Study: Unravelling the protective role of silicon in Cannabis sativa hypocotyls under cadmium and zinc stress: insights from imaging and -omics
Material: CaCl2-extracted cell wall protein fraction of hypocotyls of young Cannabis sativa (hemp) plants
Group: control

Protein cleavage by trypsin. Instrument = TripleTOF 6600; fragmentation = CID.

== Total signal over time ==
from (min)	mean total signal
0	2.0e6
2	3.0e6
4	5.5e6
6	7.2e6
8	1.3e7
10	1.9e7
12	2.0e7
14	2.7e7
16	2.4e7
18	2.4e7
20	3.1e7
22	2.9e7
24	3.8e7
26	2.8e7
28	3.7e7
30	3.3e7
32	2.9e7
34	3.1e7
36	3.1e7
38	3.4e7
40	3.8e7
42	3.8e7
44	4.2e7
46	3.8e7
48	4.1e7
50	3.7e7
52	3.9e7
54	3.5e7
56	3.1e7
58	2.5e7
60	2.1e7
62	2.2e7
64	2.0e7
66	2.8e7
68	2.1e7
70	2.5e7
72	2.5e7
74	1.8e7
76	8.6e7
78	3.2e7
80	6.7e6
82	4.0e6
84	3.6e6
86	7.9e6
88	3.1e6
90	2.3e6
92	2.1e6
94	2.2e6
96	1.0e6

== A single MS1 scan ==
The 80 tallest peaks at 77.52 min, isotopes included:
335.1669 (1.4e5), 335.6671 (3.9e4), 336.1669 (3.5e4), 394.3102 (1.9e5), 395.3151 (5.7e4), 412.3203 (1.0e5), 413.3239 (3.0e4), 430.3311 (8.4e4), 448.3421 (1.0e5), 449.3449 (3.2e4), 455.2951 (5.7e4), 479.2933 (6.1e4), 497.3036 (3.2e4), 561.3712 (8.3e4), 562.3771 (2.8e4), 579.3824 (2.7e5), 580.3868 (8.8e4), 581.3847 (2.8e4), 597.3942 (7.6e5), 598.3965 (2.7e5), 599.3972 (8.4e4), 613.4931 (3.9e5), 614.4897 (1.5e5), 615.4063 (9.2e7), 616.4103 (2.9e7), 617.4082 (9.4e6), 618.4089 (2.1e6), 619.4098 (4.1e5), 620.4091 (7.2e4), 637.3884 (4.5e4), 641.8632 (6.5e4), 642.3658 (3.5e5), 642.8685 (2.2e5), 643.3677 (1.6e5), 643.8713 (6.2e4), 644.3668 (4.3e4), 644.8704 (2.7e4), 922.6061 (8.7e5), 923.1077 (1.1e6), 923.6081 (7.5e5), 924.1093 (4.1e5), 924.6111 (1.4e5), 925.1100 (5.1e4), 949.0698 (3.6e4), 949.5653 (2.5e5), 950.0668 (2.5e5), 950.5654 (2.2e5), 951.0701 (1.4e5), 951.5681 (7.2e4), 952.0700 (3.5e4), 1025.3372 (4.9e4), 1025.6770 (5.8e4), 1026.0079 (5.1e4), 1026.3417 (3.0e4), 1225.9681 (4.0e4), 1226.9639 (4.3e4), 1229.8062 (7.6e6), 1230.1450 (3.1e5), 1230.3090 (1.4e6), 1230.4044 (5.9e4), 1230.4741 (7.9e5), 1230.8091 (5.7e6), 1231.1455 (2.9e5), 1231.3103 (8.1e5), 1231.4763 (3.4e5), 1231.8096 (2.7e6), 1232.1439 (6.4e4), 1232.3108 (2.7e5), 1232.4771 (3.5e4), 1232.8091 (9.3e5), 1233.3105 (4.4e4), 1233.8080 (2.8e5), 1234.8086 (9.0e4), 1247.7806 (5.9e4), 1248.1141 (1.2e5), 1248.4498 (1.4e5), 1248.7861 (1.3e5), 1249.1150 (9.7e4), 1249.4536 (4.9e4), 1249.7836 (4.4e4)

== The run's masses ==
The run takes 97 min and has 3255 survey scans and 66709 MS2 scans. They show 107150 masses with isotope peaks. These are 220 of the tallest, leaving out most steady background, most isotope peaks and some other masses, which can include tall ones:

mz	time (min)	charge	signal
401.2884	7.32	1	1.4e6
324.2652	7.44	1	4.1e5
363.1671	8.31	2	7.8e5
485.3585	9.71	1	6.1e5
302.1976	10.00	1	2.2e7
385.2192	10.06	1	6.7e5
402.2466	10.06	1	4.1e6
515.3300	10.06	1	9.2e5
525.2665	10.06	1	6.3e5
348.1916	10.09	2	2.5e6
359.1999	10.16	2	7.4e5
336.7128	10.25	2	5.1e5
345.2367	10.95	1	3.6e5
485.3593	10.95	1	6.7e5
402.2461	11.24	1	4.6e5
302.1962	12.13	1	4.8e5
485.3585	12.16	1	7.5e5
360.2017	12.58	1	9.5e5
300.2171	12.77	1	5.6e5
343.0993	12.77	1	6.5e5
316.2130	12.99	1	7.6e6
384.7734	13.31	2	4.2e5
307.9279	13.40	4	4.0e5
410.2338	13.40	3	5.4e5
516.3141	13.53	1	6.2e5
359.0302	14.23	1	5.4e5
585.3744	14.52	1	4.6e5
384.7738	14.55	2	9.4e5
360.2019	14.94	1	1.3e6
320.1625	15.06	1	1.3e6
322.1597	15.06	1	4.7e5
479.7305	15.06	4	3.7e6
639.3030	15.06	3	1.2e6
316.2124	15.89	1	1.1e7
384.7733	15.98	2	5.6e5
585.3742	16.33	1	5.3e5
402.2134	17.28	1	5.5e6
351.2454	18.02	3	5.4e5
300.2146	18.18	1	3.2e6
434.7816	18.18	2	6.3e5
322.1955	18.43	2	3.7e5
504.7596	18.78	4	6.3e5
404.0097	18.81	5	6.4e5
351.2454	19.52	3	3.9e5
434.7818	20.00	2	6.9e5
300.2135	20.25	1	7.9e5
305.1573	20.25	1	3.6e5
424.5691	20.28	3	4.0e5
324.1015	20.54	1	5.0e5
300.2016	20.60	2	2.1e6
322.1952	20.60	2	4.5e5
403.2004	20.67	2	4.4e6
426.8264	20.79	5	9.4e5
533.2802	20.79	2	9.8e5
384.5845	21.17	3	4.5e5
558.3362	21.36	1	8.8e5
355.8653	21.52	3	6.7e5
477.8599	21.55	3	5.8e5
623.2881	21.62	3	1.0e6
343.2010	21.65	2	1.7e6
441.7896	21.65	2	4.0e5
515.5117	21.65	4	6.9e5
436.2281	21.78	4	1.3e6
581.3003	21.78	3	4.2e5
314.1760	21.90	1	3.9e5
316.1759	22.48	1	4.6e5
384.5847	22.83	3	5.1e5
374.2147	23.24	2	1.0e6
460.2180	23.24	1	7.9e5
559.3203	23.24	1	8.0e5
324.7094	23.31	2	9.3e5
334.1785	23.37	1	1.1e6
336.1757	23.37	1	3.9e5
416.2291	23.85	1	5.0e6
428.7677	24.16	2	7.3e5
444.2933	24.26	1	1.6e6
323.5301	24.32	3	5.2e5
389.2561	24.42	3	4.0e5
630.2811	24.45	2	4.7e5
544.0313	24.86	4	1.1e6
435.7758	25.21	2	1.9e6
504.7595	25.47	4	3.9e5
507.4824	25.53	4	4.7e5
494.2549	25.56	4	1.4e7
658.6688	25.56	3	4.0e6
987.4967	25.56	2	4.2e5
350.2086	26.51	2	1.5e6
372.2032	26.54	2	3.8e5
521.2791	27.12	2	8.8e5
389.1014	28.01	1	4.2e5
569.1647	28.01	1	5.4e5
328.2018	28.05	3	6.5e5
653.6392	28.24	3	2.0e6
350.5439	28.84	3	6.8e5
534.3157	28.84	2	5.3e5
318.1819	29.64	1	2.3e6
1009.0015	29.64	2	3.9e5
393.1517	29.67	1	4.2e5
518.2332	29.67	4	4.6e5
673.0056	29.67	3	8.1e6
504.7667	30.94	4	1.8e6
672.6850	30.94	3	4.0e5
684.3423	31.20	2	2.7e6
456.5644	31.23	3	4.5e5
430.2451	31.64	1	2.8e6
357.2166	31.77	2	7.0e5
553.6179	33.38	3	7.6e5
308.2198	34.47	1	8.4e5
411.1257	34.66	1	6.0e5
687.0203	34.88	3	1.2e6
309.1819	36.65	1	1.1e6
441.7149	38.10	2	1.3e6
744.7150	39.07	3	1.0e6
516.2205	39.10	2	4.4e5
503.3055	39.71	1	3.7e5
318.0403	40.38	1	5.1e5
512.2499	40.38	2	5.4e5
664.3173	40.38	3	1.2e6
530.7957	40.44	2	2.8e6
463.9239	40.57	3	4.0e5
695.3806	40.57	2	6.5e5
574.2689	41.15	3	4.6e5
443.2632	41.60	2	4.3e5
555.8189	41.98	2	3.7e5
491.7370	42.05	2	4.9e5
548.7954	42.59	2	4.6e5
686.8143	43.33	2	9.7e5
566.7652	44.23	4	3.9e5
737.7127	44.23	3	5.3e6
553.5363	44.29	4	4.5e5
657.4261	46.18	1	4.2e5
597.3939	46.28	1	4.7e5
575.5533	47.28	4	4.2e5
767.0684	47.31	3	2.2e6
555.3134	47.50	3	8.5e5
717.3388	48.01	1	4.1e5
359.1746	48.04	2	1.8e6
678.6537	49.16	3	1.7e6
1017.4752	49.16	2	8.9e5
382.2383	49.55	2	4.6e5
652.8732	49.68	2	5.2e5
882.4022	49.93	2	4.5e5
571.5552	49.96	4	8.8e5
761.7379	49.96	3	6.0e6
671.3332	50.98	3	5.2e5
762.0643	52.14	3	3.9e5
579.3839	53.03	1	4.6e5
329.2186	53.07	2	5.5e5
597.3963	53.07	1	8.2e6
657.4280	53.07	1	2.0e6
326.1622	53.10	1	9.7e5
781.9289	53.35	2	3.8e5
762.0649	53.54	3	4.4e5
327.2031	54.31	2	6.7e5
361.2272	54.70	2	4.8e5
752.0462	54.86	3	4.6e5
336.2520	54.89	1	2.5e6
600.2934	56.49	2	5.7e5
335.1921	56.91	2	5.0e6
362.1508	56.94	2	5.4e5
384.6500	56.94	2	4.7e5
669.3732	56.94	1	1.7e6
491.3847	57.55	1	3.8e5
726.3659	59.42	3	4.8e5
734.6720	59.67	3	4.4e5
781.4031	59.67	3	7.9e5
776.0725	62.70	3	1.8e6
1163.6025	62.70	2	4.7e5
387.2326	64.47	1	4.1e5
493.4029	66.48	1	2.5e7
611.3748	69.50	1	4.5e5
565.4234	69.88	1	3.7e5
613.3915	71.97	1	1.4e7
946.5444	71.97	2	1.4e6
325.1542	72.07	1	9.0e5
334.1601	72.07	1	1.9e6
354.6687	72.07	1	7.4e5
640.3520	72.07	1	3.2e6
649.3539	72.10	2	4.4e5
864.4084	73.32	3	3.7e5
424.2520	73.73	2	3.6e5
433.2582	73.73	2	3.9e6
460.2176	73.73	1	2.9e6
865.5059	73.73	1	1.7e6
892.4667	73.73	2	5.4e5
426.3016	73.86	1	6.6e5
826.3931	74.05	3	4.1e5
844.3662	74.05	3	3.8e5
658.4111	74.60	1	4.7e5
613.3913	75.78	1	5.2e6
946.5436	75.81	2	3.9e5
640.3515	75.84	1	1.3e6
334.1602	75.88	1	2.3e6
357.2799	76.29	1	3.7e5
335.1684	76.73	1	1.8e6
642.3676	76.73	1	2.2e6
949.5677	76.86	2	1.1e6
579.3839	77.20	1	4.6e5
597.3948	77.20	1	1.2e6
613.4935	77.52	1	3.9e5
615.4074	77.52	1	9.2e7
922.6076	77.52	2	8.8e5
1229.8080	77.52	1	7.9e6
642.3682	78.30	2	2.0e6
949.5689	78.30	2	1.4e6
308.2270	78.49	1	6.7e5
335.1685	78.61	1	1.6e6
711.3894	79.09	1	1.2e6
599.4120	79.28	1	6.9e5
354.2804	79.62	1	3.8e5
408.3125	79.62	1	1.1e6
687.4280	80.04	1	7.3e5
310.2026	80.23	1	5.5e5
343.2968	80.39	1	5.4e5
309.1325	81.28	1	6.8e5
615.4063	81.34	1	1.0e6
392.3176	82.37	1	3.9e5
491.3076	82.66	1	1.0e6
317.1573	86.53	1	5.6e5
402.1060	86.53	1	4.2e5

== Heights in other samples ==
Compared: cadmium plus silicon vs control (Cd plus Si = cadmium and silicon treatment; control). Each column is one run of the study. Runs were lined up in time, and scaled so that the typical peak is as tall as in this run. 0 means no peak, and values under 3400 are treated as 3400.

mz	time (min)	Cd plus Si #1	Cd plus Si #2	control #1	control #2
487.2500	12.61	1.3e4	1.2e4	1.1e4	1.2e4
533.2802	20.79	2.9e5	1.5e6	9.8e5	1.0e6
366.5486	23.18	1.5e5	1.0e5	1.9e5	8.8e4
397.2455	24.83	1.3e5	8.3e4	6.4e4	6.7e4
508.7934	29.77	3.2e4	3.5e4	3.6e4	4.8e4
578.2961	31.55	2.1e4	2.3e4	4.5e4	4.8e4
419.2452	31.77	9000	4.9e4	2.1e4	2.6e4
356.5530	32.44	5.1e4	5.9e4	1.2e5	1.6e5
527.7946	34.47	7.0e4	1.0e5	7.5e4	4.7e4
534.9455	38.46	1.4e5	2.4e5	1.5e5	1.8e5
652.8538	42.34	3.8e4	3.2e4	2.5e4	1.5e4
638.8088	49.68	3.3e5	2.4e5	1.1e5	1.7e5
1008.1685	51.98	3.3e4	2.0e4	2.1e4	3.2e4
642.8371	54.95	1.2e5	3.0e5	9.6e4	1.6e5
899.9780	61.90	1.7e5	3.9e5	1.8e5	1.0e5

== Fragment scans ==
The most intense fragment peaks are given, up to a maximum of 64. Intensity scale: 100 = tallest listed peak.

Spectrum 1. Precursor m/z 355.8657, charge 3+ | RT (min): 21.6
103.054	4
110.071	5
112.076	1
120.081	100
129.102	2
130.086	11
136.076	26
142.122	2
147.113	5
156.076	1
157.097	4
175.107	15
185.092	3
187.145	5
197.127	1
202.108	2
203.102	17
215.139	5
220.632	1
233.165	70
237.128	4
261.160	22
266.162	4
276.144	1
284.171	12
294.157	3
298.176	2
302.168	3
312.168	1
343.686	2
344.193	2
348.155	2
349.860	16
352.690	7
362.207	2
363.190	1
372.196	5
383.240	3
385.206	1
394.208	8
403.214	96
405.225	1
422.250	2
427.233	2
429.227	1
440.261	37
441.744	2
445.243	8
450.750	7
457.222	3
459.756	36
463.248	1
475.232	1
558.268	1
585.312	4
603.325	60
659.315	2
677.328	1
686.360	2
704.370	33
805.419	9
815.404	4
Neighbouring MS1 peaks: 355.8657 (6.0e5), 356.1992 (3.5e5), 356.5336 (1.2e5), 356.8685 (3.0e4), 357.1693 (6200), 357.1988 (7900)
Rank 1: FLTTYGVHK
How sure: confident
Protein: Uncharacterized protein (G4B88_002818, A0A7J6ECV9)
Fragment annotation:
m/z 147.113: y1 +K
m/z 284.171: y2 +H
m/z 383.240: y3 +V
m/z 440.261: y4 +G
m/z 220.632: y4++
m/z 603.325: y5 +Y
m/z 302.168: y5++
m/z 704.370: y6 +T
m/z 352.690: y6++
m/z 805.419: y7 +T
m/z 403.214: y7++
m/z 459.756: y8++ +L
m/z 261.160: b2 +FL
m/z 362.207: b3 +T
m/z 129.102: y1-H2O
m/z 130.086: y1-NH3
m/z 266.162: y2-H2O
m/z 422.250: y4-H2O
m/z 686.360: y6-H2O
m/z 343.686: y6-H2O++
m/z 394.208: y7-H2O++
m/z 450.750: y8-H2O++
m/z 344.193: b3-H2O
m/z 445.243: b4-H2O
m/z 233.165: a2
m/z 349.860: precursor-H2O+++
m/z 157.097: internal GV
m/z 175.107: internal TT-CO
m/z 185.092: internal TT-H2O
m/z 187.145: internal LT-CO
m/z 197.127: internal LT-H2O
m/z 203.102: internal TT
m/z 215.139: internal LT
m/z 294.157: internal GVH
m/z 457.222: internal YGVH
m/z 110.071: imm H
m/z 120.081: imm F
m/z 136.076: imm Y

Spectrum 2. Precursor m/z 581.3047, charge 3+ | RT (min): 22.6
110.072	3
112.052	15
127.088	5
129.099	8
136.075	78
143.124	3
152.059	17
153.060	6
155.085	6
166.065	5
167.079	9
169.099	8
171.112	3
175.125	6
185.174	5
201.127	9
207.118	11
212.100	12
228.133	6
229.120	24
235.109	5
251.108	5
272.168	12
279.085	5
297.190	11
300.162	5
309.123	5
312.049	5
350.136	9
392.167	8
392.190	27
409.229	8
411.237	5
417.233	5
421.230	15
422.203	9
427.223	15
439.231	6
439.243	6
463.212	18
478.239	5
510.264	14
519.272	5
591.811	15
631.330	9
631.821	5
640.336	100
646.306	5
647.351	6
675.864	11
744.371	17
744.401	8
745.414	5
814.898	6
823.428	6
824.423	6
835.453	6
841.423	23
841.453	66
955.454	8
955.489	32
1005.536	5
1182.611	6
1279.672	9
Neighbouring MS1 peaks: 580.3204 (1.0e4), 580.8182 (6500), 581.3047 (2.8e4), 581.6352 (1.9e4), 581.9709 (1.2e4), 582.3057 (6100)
Rank 1: IDYAPGGINPPHTHPR
How sure: confident
Protein: Germin-like protein (G4B88_029634, A0A7J6EXR1)
Fragment annotation:
m/z 272.168: y2 +PR
m/z 409.229: y3 +H
m/z 744.401: y6 +PHT
m/z 841.453: y7 +P
m/z 421.230: y7++
m/z 955.489: y8 +N
m/z 478.239: y8++
m/z 1182.611: y11 +GGI
m/z 591.811: y11++
m/z 1279.672: y12 +P
m/z 640.336: y12++
m/z 675.864: y13++ +A
m/z 814.898: y15++ +DY
m/z 229.120: b2 +ID
m/z 463.212: b4 +YA
m/z 823.428: y7-H2O
m/z 824.423: y7-NH3
m/z 631.330: y12-H2O++
m/z 631.821: y12-NH3++
m/z 201.127: a2
m/z 169.099: internal AP
m/z 171.112: internal GI
m/z 228.133: internal IN
m/z 235.109: internal YA
m/z 350.136: internal DYA
m/z 439.231: internal PGGIN
m/z 110.072: imm H
m/z 136.075: imm Y

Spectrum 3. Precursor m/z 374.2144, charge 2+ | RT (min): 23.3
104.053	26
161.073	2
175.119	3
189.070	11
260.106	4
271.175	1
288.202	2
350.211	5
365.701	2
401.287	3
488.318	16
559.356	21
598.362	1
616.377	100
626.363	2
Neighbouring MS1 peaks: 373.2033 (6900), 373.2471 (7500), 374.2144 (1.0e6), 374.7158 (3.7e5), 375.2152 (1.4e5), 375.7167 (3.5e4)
Rank 1: MGASLLR
How sure: confident
Protein: Peroxidase (LOC115702218, A0A803QSK5)
Fragment annotation:
m/z 175.119: y1 +R
m/z 288.202: y2 +L
m/z 401.287: y3 +L
m/z 488.318: y4 +S
m/z 559.356: y5 +A
m/z 616.377: y6 +G
m/z 189.070: b2 +MG
m/z 260.106: b3 +A
m/z 271.175: y2-NH3
m/z 598.362: y6-H2O
m/z 161.073: a2
m/z 365.701: precursor-NH3++
m/z 104.053: imm M

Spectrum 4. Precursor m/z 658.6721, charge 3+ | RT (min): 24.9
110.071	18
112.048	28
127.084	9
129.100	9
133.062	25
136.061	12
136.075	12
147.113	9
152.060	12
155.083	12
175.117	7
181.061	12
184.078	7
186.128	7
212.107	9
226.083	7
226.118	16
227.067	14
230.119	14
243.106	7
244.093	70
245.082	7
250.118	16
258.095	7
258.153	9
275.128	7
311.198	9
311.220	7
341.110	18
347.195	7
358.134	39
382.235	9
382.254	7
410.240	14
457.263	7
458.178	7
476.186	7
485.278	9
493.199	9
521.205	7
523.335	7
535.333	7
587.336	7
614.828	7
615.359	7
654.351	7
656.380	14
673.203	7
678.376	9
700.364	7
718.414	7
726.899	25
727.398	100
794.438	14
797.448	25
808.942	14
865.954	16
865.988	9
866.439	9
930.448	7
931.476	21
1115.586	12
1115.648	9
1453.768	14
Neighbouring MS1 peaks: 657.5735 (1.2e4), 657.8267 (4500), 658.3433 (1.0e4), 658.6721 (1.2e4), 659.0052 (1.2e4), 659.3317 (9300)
Rank 1: DQNYPGAIAIHHPNVAEK
How sure: probable
Protein: Protease 1 (P15636, Achromobacter lyticus), a common contaminant
Fragment annotation:
m/z 147.113: y1 +K
m/z 347.195: y3 +AE
m/z 931.476: y8
m/z 1115.586: y10 +AI
m/z 1453.768: y14
m/z 727.398: y14++
m/z 808.942: y15++ +Y
m/z 865.954: y16++ +N
m/z 244.093: b2 +DQ
m/z 358.134: b3 +N
m/z 521.205: b4 +Y
m/z 930.448: b9
m/z 226.083: b2-H2O
m/z 227.067: b2-NH3
m/z 341.110: b3-NH3
m/z 155.083: internal PG
m/z 226.118: internal PGA
m/z 275.128: internal HH
m/z 410.240: internal PGAIA
m/z 110.071: imm H
m/z 136.075: imm Y

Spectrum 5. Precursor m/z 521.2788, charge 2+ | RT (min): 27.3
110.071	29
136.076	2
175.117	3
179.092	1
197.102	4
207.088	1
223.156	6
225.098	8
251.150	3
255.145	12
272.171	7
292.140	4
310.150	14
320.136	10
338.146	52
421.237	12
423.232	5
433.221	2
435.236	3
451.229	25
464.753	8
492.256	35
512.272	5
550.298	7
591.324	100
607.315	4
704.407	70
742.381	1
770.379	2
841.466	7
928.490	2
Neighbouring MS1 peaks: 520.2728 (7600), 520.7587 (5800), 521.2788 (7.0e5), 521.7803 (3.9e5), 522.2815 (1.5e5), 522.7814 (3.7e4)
Rank 1: [Acetyl]-ASHIVGYPR
How sure: confident
Protein: 5-methyltetrahydropteroyltriglutamate--homocysteine S-methyltransferase (F8388_025887, A0A7J6FC53)
Fragment annotation:
m/z 175.117: y1 +R
m/z 272.171: y2 +P
m/z 435.236: y3 +Y
m/z 492.256: y4 +G
m/z 591.324: y5 +V
m/z 704.407: y6 +I
m/z 841.466: y7 +H
m/z 421.237: y7++
m/z 928.490: y8 +S
m/z 464.753: y8++
m/z 338.146: b3 +[Acetyl]-ASH
m/z 451.229: b4 +I
m/z 550.298: b5 +V
m/z 607.315: b6 +G
m/z 770.379: b7 +Y
m/z 255.145: y2-NH3
m/z 320.136: b3-H2O
m/z 433.221: b4-H2O
m/z 310.150: a3
m/z 423.232: a4
m/z 512.272: precursor-H2O++
m/z 197.102: internal SH-CO
m/z 207.088: internal SH-H2O
m/z 223.156: internal HI-CO
m/z 225.098: internal SH
m/z 251.150: internal HI
m/z 110.071: imm H
m/z 136.076: imm Y

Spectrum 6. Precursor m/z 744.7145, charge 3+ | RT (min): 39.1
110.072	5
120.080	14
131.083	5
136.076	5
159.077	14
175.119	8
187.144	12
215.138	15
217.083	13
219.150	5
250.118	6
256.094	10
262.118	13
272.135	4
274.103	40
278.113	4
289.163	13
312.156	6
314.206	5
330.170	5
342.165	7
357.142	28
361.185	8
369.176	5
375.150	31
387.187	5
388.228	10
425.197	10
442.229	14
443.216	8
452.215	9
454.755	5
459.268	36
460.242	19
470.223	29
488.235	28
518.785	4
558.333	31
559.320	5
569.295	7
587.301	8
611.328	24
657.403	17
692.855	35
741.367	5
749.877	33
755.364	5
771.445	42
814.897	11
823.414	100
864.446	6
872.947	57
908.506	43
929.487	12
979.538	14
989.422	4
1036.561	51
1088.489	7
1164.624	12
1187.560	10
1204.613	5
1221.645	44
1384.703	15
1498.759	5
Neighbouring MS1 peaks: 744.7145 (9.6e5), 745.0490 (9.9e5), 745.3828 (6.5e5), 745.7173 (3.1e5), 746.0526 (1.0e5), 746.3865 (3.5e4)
Rank 1: TGDTLVFNYGQGAHNVVAVNR
How sure: confident
Protein: Basic blue protein (LOC115694767, A0AB40E5X9)
Fragment annotation:
m/z 175.119: y1 +R
m/z 289.163: y2 +N
m/z 388.228: y3 +V
m/z 459.268: y4 +A
m/z 558.333: y5 +V
m/z 657.403: y6 +V
m/z 771.445: y7 +N
m/z 908.506: y8 +H
m/z 454.755: y8++
m/z 979.538: y9 +A
m/z 1036.561: y10 +G
m/z 518.785: y10++
m/z 1164.624: y11 +Q
m/z 1221.645: y12 +G
m/z 611.328: y12++
m/z 1384.703: y13 +Y
m/z 692.855: y13++
m/z 1498.759: y14 +N
m/z 749.877: y14++
m/z 823.414: y15++ +F
m/z 872.947: y16++ +V
m/z 929.487: y17++ +L
m/z 159.077: b2 +TG
m/z 274.103: b3 +D
m/z 375.150: b4 +T
m/z 488.235: b5 +L
m/z 587.301: b6 +V
m/z 272.135: y2-NH3
m/z 1204.613: y12-NH3
m/z 741.367: y14-NH3++
m/z 814.897: y15-NH3++
m/z 256.094: b3-H2O
m/z 357.142: b4-H2O
m/z 470.223: b5-H2O
m/z 569.295: b6-H2O
m/z 131.083: a2
m/z 460.242: a5
m/z 187.144: internal TL-CO
m/z 215.138: internal TL
m/z 217.083: internal DT
m/z 250.118: internal NY-CO
m/z 262.118: internal FN
m/z 278.113: internal NY
m/z 314.206: internal TLV
m/z 361.185: internal VFN
m/z 387.187: internal GDTL
m/z 110.072: imm H
m/z 120.080: imm F
m/z 136.076: imm Y

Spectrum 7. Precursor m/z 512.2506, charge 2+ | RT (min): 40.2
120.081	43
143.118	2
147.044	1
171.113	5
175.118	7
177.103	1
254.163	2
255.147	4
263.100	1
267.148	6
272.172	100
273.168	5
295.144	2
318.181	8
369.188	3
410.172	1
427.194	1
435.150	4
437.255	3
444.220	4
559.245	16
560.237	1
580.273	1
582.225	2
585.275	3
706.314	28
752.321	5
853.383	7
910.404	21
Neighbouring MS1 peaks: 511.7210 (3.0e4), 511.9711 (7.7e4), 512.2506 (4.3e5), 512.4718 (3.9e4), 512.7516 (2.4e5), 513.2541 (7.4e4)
Rank 1: LGFFDGDPR
How sure: confident
Protein: Fibronectin type III-like domain-containing protein (A0A803Q8X3)
Fragment annotation:
m/z 175.118: y1 +R
m/z 272.172: y2 +P
m/z 444.220: y4 +GD
m/z 559.245: y5 +D
m/z 706.314: y6 +F
m/z 853.383: y7 +F
m/z 427.194: y7++
m/z 910.404: y8 +G
m/z 171.113: b2 +LG
m/z 318.181: b3 +F
m/z 580.273: b5 +FD
m/z 752.321: b7 +GD
m/z 254.163: y2-H2O
m/z 255.147: y2-NH3
m/z 369.188: y3-H2O
m/z 143.118: a2
m/z 263.100: internal FD
m/z 267.148: internal FF-CO
m/z 295.144: internal FF
m/z 410.172: internal FFD
m/z 435.150: internal FDGD
m/z 120.081: imm F

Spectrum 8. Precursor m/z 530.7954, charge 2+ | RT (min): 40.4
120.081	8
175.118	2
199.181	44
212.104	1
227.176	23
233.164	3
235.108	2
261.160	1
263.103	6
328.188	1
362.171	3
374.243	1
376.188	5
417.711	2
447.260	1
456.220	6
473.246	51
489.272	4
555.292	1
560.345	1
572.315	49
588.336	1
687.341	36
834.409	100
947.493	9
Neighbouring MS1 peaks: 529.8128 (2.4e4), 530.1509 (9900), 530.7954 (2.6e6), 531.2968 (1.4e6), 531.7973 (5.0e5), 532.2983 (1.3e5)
Rank 1: LLFDVPNSR
How sure: confident
Protein: Peptidase A1 domain-containing protein (LOC115705455, A0A803NSL1)
Fragment annotation:
m/z 175.118: y1 +R
m/z 473.246: y4 +PNS
m/z 572.315: y5 +V
m/z 687.341: y6 +D
m/z 834.409: y7 +F
m/z 417.711: y7++
m/z 947.493: y8 +L
m/z 227.176: b2 +LL
m/z 374.243: b3 +F
m/z 489.272: b4 +D
m/z 588.336: b5 +V
m/z 456.220: y4-NH3
m/z 555.292: y5-NH3
m/z 199.181: a2
m/z 560.345: a5
m/z 212.104: internal PN
m/z 233.164: internal LF-CO
m/z 235.108: internal FD-CO
m/z 261.160: internal LF
m/z 263.103: internal FD
m/z 362.171: internal FDV
m/z 376.188: internal LFD
m/z 120.081: imm F

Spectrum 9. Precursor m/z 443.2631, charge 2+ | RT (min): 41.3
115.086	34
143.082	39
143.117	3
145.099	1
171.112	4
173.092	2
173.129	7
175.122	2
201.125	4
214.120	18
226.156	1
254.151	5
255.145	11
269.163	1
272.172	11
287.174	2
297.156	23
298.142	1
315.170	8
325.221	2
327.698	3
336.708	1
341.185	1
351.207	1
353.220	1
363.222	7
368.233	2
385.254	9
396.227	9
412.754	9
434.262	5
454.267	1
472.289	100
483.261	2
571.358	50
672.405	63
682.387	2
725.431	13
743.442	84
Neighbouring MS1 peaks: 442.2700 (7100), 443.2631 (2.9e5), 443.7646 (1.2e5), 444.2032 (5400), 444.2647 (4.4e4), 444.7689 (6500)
Rank 1: VSQVSLPR
How sure: confident
Protein: Uncharacterized protein (A0A803QI85)
Fragment annotation:
m/z 175.122: y1 +R
m/z 272.172: y2 +P
m/z 385.254: y3 +L
m/z 472.289: y4 +S
m/z 571.358: y5 +V
m/z 315.170: b3 +VSQ
m/z 255.145: y2-NH3
m/z 368.233: y3-NH3
m/z 682.387: y6-NH3
m/z 297.156: b3-H2O
m/z 298.142: b3-NH3
m/z 396.227: b4-H2O
m/z 483.261: b5-H2O
m/z 287.174: a3
m/z 434.262: precursor-H2O++
m/z 173.129: internal SL-CO
m/z 201.125: internal SL

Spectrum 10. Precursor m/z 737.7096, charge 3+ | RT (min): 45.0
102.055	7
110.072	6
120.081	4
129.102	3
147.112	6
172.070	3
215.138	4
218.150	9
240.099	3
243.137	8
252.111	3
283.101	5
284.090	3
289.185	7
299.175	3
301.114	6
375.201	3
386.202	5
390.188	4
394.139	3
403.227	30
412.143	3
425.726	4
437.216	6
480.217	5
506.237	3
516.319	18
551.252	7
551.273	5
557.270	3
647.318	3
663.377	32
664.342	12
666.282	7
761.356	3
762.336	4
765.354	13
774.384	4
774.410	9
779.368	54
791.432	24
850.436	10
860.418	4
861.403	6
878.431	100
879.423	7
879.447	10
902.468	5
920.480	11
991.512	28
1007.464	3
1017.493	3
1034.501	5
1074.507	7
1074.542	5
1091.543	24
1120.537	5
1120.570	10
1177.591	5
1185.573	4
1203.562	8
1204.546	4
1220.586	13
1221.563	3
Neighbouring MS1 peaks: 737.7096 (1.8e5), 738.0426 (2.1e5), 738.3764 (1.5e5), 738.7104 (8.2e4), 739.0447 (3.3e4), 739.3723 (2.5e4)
Rank 1: LGEHNIDVLEGNEQFINAAK
How sure: confident
Protein: Trypsin (P00761, Sus scrofa), a common contaminant
Fragment annotation:
m/z 147.112: y1 +K
m/z 218.150: y2 +A
m/z 289.185: y3 +A
m/z 403.227: y4 +N
m/z 516.319: y5 +I
m/z 663.377: y6 +F
m/z 791.432: y7 +Q
m/z 920.480: y8 +E
m/z 1091.543: y10 +GN
m/z 1220.586: y11 +E
m/z 774.384: y14++ +DVL
m/z 437.216: b4
m/z 551.252: b5 +N
m/z 664.342: b6 +I
m/z 779.368: b7 +D
m/z 390.188: b7++
m/z 878.431: b8 +V
m/z 991.512: b9 +L
m/z 1120.570: b10 +E
m/z 1177.591: b11 +G
m/z 129.102: y1-H2O
m/z 386.202: y4-NH3
m/z 774.410: y7-NH3
m/z 902.468: y8-H2O
m/z 1017.493: y9-NH3
m/z 1074.507: y10-NH3
m/z 1203.562: y11-NH3
m/z 879.447: y16-NH3++
m/z 647.318: b6-NH3
m/z 761.356: b7-H2O
m/z 762.336: b7-NH3
m/z 860.418: b8-H2O
m/z 861.403: b8-NH3
m/z 850.436: a8
m/z 172.070: internal GN
m/z 283.101: internal EGN-H2O
m/z 301.114: internal EGN
m/z 375.201: internal FIN
m/z 480.217: internal HNID
m/z 102.055: imm E
m/z 110.072: imm H
m/z 120.081: imm F

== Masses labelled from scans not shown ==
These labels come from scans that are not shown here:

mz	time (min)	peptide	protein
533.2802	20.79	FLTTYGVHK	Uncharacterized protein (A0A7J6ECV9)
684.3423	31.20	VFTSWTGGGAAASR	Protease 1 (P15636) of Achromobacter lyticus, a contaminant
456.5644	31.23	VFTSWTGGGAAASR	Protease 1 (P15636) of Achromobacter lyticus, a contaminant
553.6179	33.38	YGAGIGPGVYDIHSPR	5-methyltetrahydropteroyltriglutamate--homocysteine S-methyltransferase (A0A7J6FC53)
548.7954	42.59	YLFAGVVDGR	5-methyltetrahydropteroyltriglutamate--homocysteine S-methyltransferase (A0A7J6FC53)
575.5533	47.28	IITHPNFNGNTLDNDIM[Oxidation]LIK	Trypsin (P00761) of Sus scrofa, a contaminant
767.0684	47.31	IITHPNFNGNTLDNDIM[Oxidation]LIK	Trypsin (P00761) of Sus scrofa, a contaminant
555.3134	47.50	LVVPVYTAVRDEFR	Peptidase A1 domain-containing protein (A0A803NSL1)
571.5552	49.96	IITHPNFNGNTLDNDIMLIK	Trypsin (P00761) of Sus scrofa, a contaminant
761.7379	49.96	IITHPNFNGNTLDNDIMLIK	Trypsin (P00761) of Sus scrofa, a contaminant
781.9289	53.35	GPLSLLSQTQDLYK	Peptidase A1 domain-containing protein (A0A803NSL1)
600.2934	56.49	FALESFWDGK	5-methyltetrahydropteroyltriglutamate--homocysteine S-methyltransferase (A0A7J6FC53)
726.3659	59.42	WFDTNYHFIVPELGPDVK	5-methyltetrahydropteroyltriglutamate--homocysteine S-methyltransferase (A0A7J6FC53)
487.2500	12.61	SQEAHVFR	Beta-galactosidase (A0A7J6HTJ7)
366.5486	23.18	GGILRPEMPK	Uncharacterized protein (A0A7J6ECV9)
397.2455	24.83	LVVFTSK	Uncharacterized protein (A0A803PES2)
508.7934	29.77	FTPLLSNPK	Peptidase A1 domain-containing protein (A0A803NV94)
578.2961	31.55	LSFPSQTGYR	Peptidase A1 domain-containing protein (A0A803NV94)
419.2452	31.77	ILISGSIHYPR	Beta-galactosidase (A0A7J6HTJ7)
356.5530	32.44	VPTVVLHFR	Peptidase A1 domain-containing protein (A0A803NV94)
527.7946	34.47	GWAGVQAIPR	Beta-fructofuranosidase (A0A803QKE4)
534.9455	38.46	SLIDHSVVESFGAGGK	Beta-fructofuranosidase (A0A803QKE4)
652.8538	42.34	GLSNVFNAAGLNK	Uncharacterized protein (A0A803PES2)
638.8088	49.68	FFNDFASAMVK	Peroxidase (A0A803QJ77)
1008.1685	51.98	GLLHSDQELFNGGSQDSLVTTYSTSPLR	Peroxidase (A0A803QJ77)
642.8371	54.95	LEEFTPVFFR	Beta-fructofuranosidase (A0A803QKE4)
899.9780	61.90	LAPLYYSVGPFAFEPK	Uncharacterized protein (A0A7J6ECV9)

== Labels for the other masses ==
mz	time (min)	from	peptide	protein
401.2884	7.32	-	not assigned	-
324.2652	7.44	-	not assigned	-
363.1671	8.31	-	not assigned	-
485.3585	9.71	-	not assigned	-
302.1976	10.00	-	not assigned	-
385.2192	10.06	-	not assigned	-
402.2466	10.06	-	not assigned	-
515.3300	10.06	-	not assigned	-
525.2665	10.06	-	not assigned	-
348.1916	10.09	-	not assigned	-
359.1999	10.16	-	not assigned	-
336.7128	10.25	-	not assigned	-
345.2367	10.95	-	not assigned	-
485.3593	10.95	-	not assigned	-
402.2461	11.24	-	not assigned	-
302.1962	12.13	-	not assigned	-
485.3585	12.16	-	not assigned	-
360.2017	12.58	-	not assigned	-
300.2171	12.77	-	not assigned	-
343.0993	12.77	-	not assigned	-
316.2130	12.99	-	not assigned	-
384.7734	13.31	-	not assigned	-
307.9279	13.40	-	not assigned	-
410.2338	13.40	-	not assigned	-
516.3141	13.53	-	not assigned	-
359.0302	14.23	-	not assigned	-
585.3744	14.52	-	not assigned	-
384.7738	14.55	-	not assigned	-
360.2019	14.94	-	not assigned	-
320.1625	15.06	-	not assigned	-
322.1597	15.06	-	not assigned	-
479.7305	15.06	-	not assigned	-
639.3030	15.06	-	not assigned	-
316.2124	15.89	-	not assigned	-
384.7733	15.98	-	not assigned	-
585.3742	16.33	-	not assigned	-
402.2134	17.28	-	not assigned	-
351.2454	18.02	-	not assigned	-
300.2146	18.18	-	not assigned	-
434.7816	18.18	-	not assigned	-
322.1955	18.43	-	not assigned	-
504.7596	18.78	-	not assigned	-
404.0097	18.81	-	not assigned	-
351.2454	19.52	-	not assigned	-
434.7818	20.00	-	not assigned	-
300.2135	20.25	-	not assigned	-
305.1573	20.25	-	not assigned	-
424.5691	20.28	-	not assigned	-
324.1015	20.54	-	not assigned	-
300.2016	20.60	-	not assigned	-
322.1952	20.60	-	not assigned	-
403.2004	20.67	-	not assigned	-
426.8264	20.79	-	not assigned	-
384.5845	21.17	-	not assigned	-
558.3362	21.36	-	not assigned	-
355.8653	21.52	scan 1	FLTTYGVHK	Uncharacterized protein (A0A7J6ECV9)
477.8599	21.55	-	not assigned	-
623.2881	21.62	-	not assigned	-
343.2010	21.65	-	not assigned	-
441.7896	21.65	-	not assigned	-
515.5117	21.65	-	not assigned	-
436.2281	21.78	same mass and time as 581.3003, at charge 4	IDYAPGGINPPHTHPR	Germin-like protein (A0A7J6EXR1)
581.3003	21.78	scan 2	IDYAPGGINPPHTHPR	Germin-like protein (A0A7J6EXR1)
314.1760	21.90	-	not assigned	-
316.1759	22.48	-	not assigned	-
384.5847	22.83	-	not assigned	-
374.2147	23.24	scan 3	MGASLLR	Peroxidase (A0A803QSK5)
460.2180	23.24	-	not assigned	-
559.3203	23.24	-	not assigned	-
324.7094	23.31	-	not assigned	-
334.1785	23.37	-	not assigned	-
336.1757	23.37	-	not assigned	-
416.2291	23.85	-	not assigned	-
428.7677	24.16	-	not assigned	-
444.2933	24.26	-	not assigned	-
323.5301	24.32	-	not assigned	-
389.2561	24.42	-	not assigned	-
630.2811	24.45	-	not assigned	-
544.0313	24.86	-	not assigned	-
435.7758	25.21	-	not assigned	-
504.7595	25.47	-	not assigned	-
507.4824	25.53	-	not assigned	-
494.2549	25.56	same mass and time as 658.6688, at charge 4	DQNYPGAIAIHHPNVAEK	Protease 1 (P15636) of Achromobacter lyticus, a contaminant
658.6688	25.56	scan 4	DQNYPGAIAIHHPNVAEK	Protease 1 (P15636) of Achromobacter lyticus, a contaminant
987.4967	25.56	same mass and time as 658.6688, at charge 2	DQNYPGAIAIHHPNVAEK	Protease 1 (P15636) of Achromobacter lyticus, a contaminant
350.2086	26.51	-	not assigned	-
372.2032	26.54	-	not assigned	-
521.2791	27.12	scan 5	[Acetyl]-ASHIVGYPR	5-methyltetrahydropteroyltriglutamate--homocysteine S-methyltransferase (A0A7J6FC53)
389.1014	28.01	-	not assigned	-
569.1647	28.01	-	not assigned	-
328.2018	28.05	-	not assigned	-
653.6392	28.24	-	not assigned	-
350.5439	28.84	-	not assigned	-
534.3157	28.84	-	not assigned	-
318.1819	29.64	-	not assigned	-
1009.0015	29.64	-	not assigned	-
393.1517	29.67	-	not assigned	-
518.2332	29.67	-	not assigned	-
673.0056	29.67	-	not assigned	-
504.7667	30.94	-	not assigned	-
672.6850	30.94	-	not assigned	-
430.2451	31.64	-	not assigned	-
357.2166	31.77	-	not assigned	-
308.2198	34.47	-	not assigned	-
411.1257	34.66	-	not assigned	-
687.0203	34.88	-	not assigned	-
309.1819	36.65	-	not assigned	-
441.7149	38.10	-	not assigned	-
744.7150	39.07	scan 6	TGDTLVFNYGQGAHNVVAVNR	Basic blue protein (A0AB40E5X9)
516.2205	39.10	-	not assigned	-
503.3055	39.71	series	probably an ethoxylated polymer, in a series 44.026 Da apart in neutral mass	-
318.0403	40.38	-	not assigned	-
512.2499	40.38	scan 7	LGFFDGDPR	Fibronectin type III-like domain-containing protein (A0A803Q8X3)
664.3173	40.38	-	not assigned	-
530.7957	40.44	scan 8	LLFDVPNSR	Peptidase A1 domain-containing protein (A0A803NSL1)
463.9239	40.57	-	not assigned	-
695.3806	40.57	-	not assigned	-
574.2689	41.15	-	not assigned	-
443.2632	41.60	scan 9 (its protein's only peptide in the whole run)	VSQVSLPR	Uncharacterized protein (A0A803QI85) (rests on one peptide)
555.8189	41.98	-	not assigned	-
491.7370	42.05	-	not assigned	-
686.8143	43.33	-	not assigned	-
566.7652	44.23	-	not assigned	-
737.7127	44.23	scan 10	LGEHNIDVLEGNEQFINAAK	Trypsin (P00761) of Sus scrofa, a contaminant
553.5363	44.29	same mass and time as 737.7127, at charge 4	LGEHNIDVLEGNEQFINAAK	Trypsin (P00761) of Sus scrofa, a contaminant
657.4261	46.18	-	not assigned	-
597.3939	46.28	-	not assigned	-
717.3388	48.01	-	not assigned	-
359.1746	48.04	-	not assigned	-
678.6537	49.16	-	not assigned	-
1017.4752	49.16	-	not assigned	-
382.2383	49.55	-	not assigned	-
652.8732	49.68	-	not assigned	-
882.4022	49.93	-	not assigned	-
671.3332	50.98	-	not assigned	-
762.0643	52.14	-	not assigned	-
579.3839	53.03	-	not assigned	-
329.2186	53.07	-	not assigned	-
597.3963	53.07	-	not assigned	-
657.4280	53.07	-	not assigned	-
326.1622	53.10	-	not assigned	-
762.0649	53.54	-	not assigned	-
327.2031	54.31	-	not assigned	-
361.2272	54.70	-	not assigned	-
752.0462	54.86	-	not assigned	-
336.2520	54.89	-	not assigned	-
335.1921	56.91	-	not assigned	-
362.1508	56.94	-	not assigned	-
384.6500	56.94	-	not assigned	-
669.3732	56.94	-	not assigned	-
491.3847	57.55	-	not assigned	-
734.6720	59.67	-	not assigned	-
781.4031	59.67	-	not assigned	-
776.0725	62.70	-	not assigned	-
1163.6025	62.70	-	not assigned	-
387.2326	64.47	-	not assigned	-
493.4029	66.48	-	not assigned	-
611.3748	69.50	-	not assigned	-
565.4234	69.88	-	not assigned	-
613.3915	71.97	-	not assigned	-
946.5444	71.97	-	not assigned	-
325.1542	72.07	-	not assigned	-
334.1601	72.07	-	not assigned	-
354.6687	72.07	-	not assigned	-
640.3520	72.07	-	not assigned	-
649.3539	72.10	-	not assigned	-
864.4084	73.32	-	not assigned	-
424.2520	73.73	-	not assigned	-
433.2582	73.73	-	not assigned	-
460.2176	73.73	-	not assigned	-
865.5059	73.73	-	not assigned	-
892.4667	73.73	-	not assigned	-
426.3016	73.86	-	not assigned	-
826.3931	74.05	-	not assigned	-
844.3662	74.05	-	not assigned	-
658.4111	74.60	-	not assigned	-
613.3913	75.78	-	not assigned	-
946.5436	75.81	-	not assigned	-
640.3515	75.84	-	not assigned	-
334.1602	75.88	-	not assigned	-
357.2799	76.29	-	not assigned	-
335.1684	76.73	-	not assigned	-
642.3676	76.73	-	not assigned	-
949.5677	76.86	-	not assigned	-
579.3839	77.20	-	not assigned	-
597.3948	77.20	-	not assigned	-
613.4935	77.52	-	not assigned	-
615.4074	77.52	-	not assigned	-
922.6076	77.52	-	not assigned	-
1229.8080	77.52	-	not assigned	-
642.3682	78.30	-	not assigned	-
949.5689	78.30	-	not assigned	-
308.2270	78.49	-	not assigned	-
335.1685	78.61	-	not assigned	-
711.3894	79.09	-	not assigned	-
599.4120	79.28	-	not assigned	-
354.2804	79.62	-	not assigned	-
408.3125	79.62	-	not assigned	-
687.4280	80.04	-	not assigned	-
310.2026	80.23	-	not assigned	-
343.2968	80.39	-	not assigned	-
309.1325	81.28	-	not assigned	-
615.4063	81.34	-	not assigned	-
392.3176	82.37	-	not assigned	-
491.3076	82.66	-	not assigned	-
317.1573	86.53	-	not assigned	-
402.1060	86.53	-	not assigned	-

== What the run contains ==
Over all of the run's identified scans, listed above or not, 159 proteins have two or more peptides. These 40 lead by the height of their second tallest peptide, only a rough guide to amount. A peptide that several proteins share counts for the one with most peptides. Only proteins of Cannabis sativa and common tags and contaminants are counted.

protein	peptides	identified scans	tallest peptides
Trypsin (P00761, Sus scrofa), a common contaminant	4	32	6.0e6 5.3e6 4.0e6
Protease 1 (P15636, Achromobacter lyticus), a common contaminant	4	57	4.0e6 2.7e6 2.4e5
Peptidase A1 domain-containing protein (LOC115705455, A0A803NSL1)	12	68	2.8e6 8.5e5 3.8e5
5-methyltetrahydropteroyltriglutamate--homocysteine S-methyltransferase (F8388_025887, A0A7J6FC53)	32	83	8.8e5 7.6e5 5.7e5
Peroxidase (LOC115702218, A0A803QSK5)	8	25	1.0e6 5.6e5 9.1e4
Peroxidase (A0A803NSN1)	9	23	6.0e5 2.8e5 1.9e5
DUF642 domain-containing protein (A0AB40E9M6)	9	20	2.5e5 2.4e5 1.7e5
Ubiquitin-like domain-containing protein (A0A803NZU3)	3	20	1.4e6 2.4e5 4.9e4
Pectinesterase (F8388_027176, A0A7J6FP55)	8	21	3.2e5 2.3e5 1.8e5
Uncharacterized protein (LOC115725002, A0A803Q8A1)	7	20	2.4e5 2.0e5 1.9e5
Uncharacterized protein (G4B88_002818, A0A7J6ECV9)	6	35	9.8e5 1.9e5 1.8e5
peroxidase (F8388_025831, A0A7J6F9L1)	12	25	1.9e5 1.8e5 1.5e5
Peroxidase (LOC115708240, A0A803QU24)	12	32	1.6e5 1.6e5 1.5e5
Tr-type G domain-containing protein (A0A803PWK6)	4	12	3.5e5 1.5e5 6.6e4
Germin-like protein (G4B88_029634, A0A7J6EXR1)	4	11	4.2e5 1.4e5 1.2e5
16 kDa subunit of oxygen evolving system of photosystem II (G4B88_010553, A0A7J6GAL5)	4	10	1.5e5 1.4e5 2.6e4
Peroxidase (LOC115719602, A0A803PWX8)	12	28	3.0e5 1.2e5 9.2e4
S-adenosylmethionine synthase (G4B88_030813, A0A7J6FPF2)	3	14	2.5e5 1.1e5 5.1e4
(R)-mandelonitrile lyase (G4B88_016288, A0A7J6GLR3)	6	12	1.4e5 1.0e5 3.7e4
Peroxidase (F8388_003171, A0A7J6EVZ9)	2	3	2.0e5 1.0e5
Beta-fructofuranosidase (LOC115699684, A0A803QKE4)	10	25	1.5e5 9.6e4 7.5e4
non-reducing end alpha-L-arabinofuranosidase (LOC115725031, A0A803QAR9)	4	13	1.8e5 9.5e4 8.7e4
Leucine-rich repeat-containing N-terminal plant-type domain-containing protein (LOC115699588, A0A803QP82)	10	24	1.5e5 8.8e4 5.7e4
Basic blue protein (LOC115694767, A0AB40E5X9)	2	9	1.0e6 8.6e4
ATP synthase subunit beta (F8388_021670, A0A7J6DXU4)	7	14	1.4e5 8.4e4 3.5e4
Monocopper oxidase-like protein SKU5 (LOC115716038, A0A803PM57)	9	21	1.1e5 8.1e4 7.3e4
SCP domain-containing protein (G4B88_006669, A0A7J6GGT1)	6	12	1.1e5 8.1e4 5.2e4
glucan endo-1,3-beta-D-glucosidase (LOC115723486, A0AB40EB13)	7	20	1.1e5 7.8e4 5.3e4
Histone H2A (G4B88_008801, A0A7J6E2L9)	3	3	1.3e5 7.6e4 1.4e4
Leucine-rich repeat-containing N-terminal plant-type domain-containing protein (G4B88_012291, A0A7J6I592)	9	19	8.7e4 7.5e4 6.8e4
Fibronectin type III-like domain-containing protein (A0A803Q8X3)	11	29	5.4e5 7.2e4 7.2e4
Peptidase A1 domain-containing protein (F8388_015860, A0A7J6FVU1)	3	6	2.8e5 7.1e4 6.0e4
Peroxidase (A0A803PEE8)	5	17	1.0e5 7.0e4 2.7e4
Histone H2B (G4B88_026635, A0A7J6GR20)	2	7	1.2e5 6.6e4
Peroxidase (G4B88_002222, A0A7J6FYU9)	8	16	7.2e4 6.3e4 5.3e4
Pectin acetylesterase (F8388_000540, A0A7J6EZU3)	5	15	1.6e5 6.3e4 6.1e4
Monocopper oxidase-like protein SKS1 (A0A803NVS3)	5	11	6.3e4 6.2e4 5.0e4
Leucine-rich repeat-containing N-terminal plant-type domain-containing protein (G4B88_026661, A0A7J6DNR7)	9	16	6.4e4 5.7e4 3.7e4
Actin (G4B88_002608, A0A7J6I828)	4	10	7.8e4 5.6e4 2.4e4
Peroxidase (LOC115723402, A0A803NKV4)	4	20	2.2e5 5.0e4 4.5e4

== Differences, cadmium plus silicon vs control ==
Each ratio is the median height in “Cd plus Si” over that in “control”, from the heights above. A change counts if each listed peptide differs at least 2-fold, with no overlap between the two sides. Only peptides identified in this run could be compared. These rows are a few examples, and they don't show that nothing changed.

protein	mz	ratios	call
Uncharacterized protein (LOC115714370, A0A803PES2)	397.2455, 652.8538	1.6, 1.8	no clear difference
Peroxidase (A0A803QJ77)	638.8088, 1008.1685	2.04, 1	no clear difference
Beta-fructofuranosidase (LOC115699684, A0A803QKE4)	534.9455, 642.8371, 527.7946	1.2, 1.6, 1.4	no clear difference
Beta-galactosidase (G4B88_013723, A0A7J6HTJ7)	419.2452, 487.2500	1.2, 1.1	no clear difference
Uncharacterized protein (G4B88_002818, A0A7J6ECV9)	533.2802, 366.5486, 899.9780	0.9, 0.9, 2	no clear difference
Peptidase A1 domain-containing protein (A0A803NV94)	356.5530, 578.2961, 508.7934	0.39, 0.47, 0.8	no clear difference